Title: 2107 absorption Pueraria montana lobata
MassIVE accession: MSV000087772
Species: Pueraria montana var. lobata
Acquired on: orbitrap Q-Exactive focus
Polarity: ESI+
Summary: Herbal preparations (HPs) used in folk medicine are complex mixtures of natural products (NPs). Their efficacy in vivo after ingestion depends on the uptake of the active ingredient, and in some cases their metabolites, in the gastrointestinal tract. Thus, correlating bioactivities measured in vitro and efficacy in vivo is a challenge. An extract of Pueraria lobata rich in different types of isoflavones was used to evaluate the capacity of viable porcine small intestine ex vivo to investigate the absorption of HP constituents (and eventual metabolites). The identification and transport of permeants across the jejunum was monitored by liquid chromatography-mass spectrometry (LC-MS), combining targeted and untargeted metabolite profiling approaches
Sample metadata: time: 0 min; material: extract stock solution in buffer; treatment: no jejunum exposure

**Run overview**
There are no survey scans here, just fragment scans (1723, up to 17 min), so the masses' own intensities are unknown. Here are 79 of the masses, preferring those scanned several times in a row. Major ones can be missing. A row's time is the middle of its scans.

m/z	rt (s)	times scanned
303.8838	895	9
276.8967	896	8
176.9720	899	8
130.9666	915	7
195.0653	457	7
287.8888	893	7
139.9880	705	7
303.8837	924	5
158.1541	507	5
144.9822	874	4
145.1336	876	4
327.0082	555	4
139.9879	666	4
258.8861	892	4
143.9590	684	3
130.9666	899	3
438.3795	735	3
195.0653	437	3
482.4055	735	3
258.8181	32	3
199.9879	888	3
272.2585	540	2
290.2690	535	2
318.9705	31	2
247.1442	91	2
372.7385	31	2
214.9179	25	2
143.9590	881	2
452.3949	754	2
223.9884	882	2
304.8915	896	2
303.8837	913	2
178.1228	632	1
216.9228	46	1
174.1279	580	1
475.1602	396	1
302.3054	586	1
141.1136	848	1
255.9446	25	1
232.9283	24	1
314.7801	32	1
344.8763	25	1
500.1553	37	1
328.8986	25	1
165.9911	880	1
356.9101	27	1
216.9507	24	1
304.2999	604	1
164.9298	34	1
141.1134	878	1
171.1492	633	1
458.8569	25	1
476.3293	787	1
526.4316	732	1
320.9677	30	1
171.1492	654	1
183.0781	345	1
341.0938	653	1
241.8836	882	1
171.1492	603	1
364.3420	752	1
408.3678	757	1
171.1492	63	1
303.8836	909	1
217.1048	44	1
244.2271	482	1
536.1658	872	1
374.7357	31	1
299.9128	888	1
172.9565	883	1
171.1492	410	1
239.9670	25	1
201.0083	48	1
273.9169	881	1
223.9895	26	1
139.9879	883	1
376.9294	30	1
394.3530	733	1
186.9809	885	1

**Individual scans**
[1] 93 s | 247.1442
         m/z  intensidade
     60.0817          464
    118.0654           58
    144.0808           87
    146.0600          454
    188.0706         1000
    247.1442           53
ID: C14H18N2O2, seen as [M+H]+. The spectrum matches Hypaphorine, C[N+](C)(C)C(Cc1c[nH]c2ccccc12)C(=O)[O-] (MSI level 2).
Fragment ions:
60.0817 C3H10N+ protonated trimethylamine
118.0654 C8H8N+ from *c1c[nH]c2ccccc12
144.0808 C10H10N+
146.0600 C9H8NO+
188.0706 C11H10NO2+ (C3H9N lost)
247.1442 C14H19N2O2+ precursor

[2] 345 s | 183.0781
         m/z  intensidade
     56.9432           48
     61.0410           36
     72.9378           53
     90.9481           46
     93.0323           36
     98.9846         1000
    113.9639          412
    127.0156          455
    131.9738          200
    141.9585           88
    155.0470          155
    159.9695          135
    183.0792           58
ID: [M+H]+ of C6H15O4P: Triethyl phosphate, CCOP(=O)(OCC)OCC.
Fragment ions:
98.9846 H4O4P+ (C6H12 lost)
127.0156 C2H8O4P+ (C4H8 lost)
155.0470 C4H12O4P+ (C2H4 lost)
183.0792 C6H16O4P+ precursor
Candidates for C6H15O4P [M+H]+, with the chance of each:
Triethyl phosphate, CCOP(=O)(OCC)OCC 97%
not listed 3%

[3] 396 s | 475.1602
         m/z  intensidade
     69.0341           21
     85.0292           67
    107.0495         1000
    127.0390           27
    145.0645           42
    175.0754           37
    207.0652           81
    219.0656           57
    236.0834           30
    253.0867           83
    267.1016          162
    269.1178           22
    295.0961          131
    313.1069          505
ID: [M+H]+ of C24H26O10; a weak lead is COc1ccc(C2=CC(=O)OC2Cc2ccc(O)cc2)c(OC2OC(CO)C(O)C(O)C2O)c1 or something close to it.
Fragment ions:
85.0292 C4H5O2+
107.0495 C7H7O+
145.0645 C10H9O+
207.0652 C11H11O4+
219.0656 C12H11O4+
253.0867 C16H13O3+
267.1016 C17H15O3+
295.0961 C18H15O4+
313.1069 C18H17O5+
Candidates for C24H26O10 [M+H]+, with the chance of each:
COc1ccc(C2=CC(=O)OC2Cc2ccc(O)cc2)c(OC2OC(CO)C(O)C(O)C2O)c1 45%
COc1ccc(C2=CC(=O)OC2Cc2ccc(OC3OC(CO)C(O)C(O)C3O)cc2)c(O)c1 8%
not listed 47%

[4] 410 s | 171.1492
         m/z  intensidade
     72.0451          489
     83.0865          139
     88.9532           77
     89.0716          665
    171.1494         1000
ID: [M+H]+ of C9H18N2O; a weak lead is 3-Cyclohexyl-1,1-dimethylurea, CN(C)C(=O)NC1CCCCC1 or something close to it.
Fragment ions:
72.0451 C3H6NO+ (C6H13N lost)
83.0865 C6H11+ (C3H8N2O lost)
89.0716 C3H9N2O+ (C6H10 lost)
171.1494 C9H19N2O+ precursor
Candidates for C9H18N2O [M+H]+, with the chance of each:
3-Cyclohexyl-1,1-dimethylurea, CN(C)C(=O)NC1CCCCC1 33%
not listed 67%

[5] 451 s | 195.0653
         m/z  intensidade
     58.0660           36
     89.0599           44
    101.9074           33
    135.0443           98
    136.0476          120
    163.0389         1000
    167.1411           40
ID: Ion C10H11O4+, likely [M+H]+ of C10H10O4; structure open.
Fragment ions:
135.0443 C8H7O2+ (C2H4O2 lost)
163.0389 C9H7O3+ (CH4O lost)

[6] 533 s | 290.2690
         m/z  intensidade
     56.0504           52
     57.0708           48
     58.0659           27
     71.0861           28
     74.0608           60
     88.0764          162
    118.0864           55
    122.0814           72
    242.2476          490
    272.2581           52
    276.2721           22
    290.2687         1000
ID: Ion C16H36NO3+, likely [M+H]+ of C16H35NO3; structure open. Class: Organonitrogen compounds.
Fragment ions:
56.0504 C3H6N+
57.0708 C4H9+
58.0659 C3H8N+
71.0861 C5H11+
74.0608 C3H8NO+
88.0764 C4H10NO+
118.0864 C5H12NO2+
122.0814 C4H12NO3+
242.2476 C15H32NO+ (CH4O2 lost)
272.2581 C16H34NO2+ (H2O lost)
290.2687 C16H36NO3+ precursor
Candidates for C16H35NO3 [M+H]+, with the chance of each:
N,N-bis(2-hydroxyethyl)dodecan-1-amine oxide, CCCCCCCCCCCC[N+]([O-])(CCO)CCO 49%
not listed 51%

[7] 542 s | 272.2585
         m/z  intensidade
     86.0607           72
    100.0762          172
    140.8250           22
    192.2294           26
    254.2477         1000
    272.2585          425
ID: Ion C16H34NO2+, likely [M+H]+ of C16H33NO2; structure open.
Fragment ions:
86.0607 C4H8NO+
100.0762 C5H10NO+
254.2477 C16H32NO+ (H2O lost)
272.2585 C16H34NO2+ precursor
Candidates for C16H33NO2 [M+H]+, with the chance of each:
CCCCCCCCCCCCN1CCOC(O)C1 (in silico) 11%
not listed 89%

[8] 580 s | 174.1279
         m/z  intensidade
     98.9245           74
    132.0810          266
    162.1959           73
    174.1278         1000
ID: Ion C12H16N+, likely [M+H]+ of C12H15N; structure open.
Fragment ions:
132.0810 C9H10N+ (C3H6 lost)
174.1278 C12H16N+ precursor

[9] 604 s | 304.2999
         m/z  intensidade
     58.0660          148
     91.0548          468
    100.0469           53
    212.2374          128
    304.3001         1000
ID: [M]+ of C21H38N: Benzododecinium, CCCCCCCCCCCC[N+](C)(C)Cc1ccccc1, or an isomer much like it.
Fragment ions:
58.0660 C3H8N+
91.0548 C7H7+
212.2374 C14H30N+ (C7H8 lost)
304.3001 C21H38N+ precursor

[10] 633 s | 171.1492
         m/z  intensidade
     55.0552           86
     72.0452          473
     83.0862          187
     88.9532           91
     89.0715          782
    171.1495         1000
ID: Ion C9H19N2O+, likely [M+H]+ of C9H18N2O; structure open.
Fragment ions:
55.0552 C4H7+
72.0452 C3H6NO+ (C6H13N lost)
83.0862 C6H11+ (C3H8N2O lost)
89.0715 C3H9N2O+ (C6H10 lost)
171.1495 C9H19N2O+ precursor
Candidates for C9H18N2O [M+H]+, with the chance of each:
3-Cyclohexyl-1,1-dimethylurea, CN(C)C(=O)NC1CCCCC1 28%
not listed 72%

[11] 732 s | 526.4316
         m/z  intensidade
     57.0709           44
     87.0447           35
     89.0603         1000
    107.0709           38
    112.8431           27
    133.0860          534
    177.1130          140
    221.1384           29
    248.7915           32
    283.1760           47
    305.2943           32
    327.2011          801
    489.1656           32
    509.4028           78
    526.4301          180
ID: Ion C27H60NO8+, likely [M+NH4]+ of C27H56O8; structure open. Class: Organooxygen compounds.
Fragment ions:
57.0709 C4H9+
283.1760 C12H27O7+
327.2011 C14H31O8+
526.4301 C27H60NO8+ precursor
Candidates for C27H56O8 [M+NH4]+, with the chance of each:
CCCCCCCCCCCCCOCCOCCOCCOCCOCCOCCOCCO 19%
CCCCCCCCCCCC(C)OCCOCCOCCOCCOCCOCCOCCO (in silico) 10%
not listed 71%

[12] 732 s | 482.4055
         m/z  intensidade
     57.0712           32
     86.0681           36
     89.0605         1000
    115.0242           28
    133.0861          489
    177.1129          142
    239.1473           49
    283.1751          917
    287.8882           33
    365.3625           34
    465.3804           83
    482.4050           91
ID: Ion C25H56NO7+, likely [M+NH4]+ of C25H52O7; structure open. Class: Organooxygen compounds.
Fragment ions:
283.1751 C12H27O7+
465.3804 C25H53O7+ (NH3 lost)
482.4050 C25H56NO7+ precursor
Candidates for C25H52O7 [M+NH4]+, with the chance of each:
CCCCCCCCCCCCCOCCOCCOCCOCCOCCOCCO 28%
CCCCCCCCCCCC(C)OCCOCCOCCOCCOCCOCCO (in silico) 6%
not listed 66%

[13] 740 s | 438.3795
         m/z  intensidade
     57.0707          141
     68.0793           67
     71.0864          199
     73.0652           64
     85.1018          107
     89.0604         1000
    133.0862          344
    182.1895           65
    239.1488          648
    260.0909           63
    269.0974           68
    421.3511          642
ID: Ion C23H52NO6+, likely [M+NH4]+ of C23H48O6; structure open.
Fragment ions:
57.0707 C4H9+
71.0864 C5H11+
73.0652 C4H9O+
85.1018 C6H13+
239.1488 C10H23O6+

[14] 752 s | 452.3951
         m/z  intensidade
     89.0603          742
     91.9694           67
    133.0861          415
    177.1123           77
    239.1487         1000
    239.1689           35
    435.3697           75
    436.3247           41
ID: Likely CCCCCCCCCCCCCCOCCOCCOCCOCCOCCO or a close isomer (C24H50O6, [M+NH4]+).
Fragment ions:
239.1487 C10H23O6+
435.3697 C24H51O6+ (NH3 lost)

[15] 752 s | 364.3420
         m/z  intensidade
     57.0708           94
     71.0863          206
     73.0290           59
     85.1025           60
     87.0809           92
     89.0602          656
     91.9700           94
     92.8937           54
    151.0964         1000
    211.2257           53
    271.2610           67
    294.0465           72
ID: [M+NH4]+ of C20H42O4; a weak lead is 2-[2-(2-tetradecoxyethoxy)ethoxy]ethanol, CCCCCCCCCCCCCCOCCOCCOCCO or something close to it.
Fragment ions:
57.0708 C4H9+
71.0863 C5H11+
73.0290 C3H5O2+
87.0809 C5H11O+
151.0964 C6H15O4+

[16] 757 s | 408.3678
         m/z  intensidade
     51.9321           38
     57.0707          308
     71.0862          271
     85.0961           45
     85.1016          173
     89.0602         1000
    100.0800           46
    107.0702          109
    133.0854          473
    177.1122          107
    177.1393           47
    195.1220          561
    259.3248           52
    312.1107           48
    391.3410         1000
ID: [M+NH4]+ of C22H46O5; a weak lead is 2-[2-[2-(2-tetradecoxyethoxy)ethoxy]ethoxy]ethanol, CCCCCCCCCCCCCCOCCOCCOCCOCCO or something close to it. Class: Organooxygen compounds.
Fragment ions:
57.0707 C4H9+
71.0862 C5H11+
85.1016 C6H13+
107.0702 C4H11O3+
195.1220 C8H19O5+

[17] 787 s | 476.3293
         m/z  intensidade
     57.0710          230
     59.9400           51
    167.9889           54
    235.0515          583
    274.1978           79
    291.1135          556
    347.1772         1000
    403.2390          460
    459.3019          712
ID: Tentatively bis(2,4-ditert-butylphenyl) hydrogen phosphite, CC(C)(C)c1ccc(OP(O)Oc2ccc(C(C)(C)C)cc2C(C)(C)C)c(C(C)(C)C)c1 (C28H43O3P, [M+NH4]+).
Fragment ions:
235.0515 C12H12O3P+
347.1772 C20H28O3P+
403.2390 C24H36O3P+ (C4H11N lost)
459.3019 C28H44O3P+ (NH3 lost)
Candidates for C28H43O3P [M+NH4]+, with the chance of each:
bis(2,4-ditert-butylphenyl) hydrogen phosphite, CC(C)(C)c1ccc(OP(O)Oc2ccc(C(C)(C)C)cc2C(C)(C)C)c(C(C)(C)C)c1 56%
not listed 44%

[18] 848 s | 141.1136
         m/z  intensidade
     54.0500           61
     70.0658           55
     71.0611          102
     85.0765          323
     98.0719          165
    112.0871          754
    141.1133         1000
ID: [M+H]+ of C6H12N4, probably Methenamine, C1N2CN3CN1CN(C2)C3.
Fragment ions:
70.0658 C4H8N+ (C2H5N3 lost)
71.0611 C3H7N2+ (C3H6N2 lost)
85.0765 C4H9N2+ (C2H4N2 lost)
98.0719 C4H8N3+ (C2H5N lost)
112.0871 C5H10N3+ (CH3N lost)
141.1133 C6H13N4+ precursor
Candidates for C6H12N4 [M+H]+, with the chance of each:
Methenamine, C1N2CN3CN1CN(C2)C3 89%
not listed 11%

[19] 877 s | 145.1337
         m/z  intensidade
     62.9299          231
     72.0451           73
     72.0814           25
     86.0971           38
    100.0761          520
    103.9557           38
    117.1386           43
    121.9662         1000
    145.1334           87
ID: Ion C7H17N2O+, likely [M+H]+ of C7H16N2O; structure open. Some main peaks are unassigned, so the spectrum may be mixed.

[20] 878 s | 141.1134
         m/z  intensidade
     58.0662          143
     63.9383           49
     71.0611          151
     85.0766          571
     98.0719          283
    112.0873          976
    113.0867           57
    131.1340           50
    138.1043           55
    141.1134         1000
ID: Methenamine, C6H12N4, [M+H]+, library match (level 2). SMILES C1N2CN3CN1CN(C2)C3.
Fragment ions:
71.0611 C3H7N2+ (C3H6N2 lost)
85.0766 C4H9N2+ (C2H4N2 lost)
98.0719 C4H8N3+ (C2H5N lost)
112.0873 C5H10N3+ (CH3N lost)
141.1134 C6H13N4+ precursor

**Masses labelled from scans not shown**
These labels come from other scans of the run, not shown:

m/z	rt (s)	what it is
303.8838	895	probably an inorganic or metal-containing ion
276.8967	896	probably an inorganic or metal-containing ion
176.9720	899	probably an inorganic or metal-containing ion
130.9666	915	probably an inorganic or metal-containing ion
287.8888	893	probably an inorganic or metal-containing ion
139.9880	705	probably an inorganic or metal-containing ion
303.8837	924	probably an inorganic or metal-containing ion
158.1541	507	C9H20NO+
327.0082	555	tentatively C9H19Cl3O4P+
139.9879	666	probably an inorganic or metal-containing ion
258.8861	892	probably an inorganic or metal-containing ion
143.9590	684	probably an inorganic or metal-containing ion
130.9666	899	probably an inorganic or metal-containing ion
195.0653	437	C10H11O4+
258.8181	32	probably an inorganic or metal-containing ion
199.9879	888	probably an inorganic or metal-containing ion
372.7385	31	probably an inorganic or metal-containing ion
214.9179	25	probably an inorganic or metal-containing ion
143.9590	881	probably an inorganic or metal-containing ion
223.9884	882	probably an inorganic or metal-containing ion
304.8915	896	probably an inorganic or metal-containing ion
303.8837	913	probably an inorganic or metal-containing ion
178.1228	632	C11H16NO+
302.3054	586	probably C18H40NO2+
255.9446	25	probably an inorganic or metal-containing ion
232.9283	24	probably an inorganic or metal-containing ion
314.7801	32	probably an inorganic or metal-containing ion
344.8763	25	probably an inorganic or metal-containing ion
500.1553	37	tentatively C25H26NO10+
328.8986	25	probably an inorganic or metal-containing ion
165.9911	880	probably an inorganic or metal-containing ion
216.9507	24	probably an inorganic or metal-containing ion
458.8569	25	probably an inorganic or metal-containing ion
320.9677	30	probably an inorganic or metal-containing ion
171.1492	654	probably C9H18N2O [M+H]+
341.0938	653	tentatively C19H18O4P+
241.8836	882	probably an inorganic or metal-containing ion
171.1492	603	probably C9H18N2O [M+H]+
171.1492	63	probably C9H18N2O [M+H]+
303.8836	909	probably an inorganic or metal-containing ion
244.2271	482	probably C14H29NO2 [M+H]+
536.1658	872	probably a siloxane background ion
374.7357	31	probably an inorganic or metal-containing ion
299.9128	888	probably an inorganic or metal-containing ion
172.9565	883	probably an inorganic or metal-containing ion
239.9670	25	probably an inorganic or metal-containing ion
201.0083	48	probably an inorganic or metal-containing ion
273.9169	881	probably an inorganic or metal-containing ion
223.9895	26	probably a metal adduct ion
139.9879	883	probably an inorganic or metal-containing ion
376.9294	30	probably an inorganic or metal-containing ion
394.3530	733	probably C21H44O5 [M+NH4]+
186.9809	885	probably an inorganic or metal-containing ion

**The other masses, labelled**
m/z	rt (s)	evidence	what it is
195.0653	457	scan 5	probably C10H10O4 [M+H]+
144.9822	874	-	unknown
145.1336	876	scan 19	probably C7H16N2O [M+H]+ (the spectrum may be mixed)
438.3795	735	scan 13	probably C23H48O6 [M+NH4]+
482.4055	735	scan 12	probably C25H52O7 [M+NH4]+
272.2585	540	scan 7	probably C16H33NO2 [M+H]+
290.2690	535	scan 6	probably C16H35NO3 [M+H]+
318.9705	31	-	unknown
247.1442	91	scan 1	putatively Hypaphorine, C14H18N2O2 [M+H]+
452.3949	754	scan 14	likely CCCCCCCCCCCCCCOCCOCCOCCOCCOCCO or an isomer, C24H50O6 [M+NH4]+, usually a lab contaminant
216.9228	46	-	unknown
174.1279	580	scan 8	probably C12H15N [M+H]+
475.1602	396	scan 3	tentatively COc1ccc(C2=CC(=O)OC2Cc2ccc(O)cc2)c(OC2OC(CO)C(O)C(O)C2O)c1 or an isomer, C24H26O10 [M+H]+
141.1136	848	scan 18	likely Methenamine, C6H12N4 [M+H]+, usually a lab contaminant
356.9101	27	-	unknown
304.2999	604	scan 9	Benzododecinium or an isomer, C21H38N [M]+, usually a lab contaminant
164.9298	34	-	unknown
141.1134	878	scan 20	putatively Methenamine, C6H12N4 [M+H]+, usually a lab contaminant
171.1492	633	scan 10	probably C9H18N2O [M+H]+
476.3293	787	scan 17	tentatively bis(2,4-ditert-butylphenyl) hydrogen phosphite, C28H43O3P [M+NH4]+, usually a lab contaminant
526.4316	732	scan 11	probably C27H56O8 [M+NH4]+
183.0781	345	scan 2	Triethyl phosphate, C6H15O4P [M+H]+, usually a lab contaminant
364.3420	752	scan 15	tentatively 2-[2-(2-tetradecoxyethoxy)ethoxy]ethanol or an isomer, C20H42O4 [M+NH4]+, usually a lab contaminant
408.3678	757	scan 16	tentatively 2-[2-[2-(2-tetradecoxyethoxy)ethoxy]ethoxy]ethanol or an isomer, C22H46O5 [M+NH4]+, usually a lab contaminant
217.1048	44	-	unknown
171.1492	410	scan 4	tentatively 3-Cyclohexyl-1,1-dimethylurea or an isomer, C9H18N2O [M+H]+

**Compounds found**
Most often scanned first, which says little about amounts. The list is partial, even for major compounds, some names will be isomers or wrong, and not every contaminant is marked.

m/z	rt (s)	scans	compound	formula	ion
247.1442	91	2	putatively Hypaphorine	C14H18N2O2	[M+H]+
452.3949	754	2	likely CCCCCCCCCCCCCCOCCOCCOCCOCCOCCO or an isomer, usually a lab contaminant	C24H50O6	[M+NH4]+
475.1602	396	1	tentatively COc1ccc(C2=CC(=O)OC2Cc2ccc(O)cc2)c(OC2OC(CO)C(O)C(O)C2O)c1 or an isomer	C24H26O10	[M+H]+
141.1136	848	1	likely Methenamine, usually a lab contaminant	C6H12N4	[M+H]+
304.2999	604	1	Benzododecinium or an isomer, usually a lab contaminant	C21H38N	[M]+
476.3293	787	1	tentatively bis(2,4-ditert-butylphenyl) hydrogen phosphite, usually a lab contaminant	C28H43O3P	[M+NH4]+
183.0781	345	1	Triethyl phosphate, usually a lab contaminant	C6H15O4P	[M+H]+
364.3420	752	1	tentatively 2-[2-(2-tetradecoxyethoxy)ethoxy]ethanol or an isomer, usually a lab contaminant	C20H42O4	[M+NH4]+
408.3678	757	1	tentatively 2-[2-[2-(2-tetradecoxyethoxy)ethoxy]ethoxy]ethanol or an isomer, usually a lab contaminant	C22H46O5	[M+NH4]+
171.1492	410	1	tentatively 3-Cyclohexyl-1,1-dimethylurea or an isomer	C9H18N2O	[M+H]+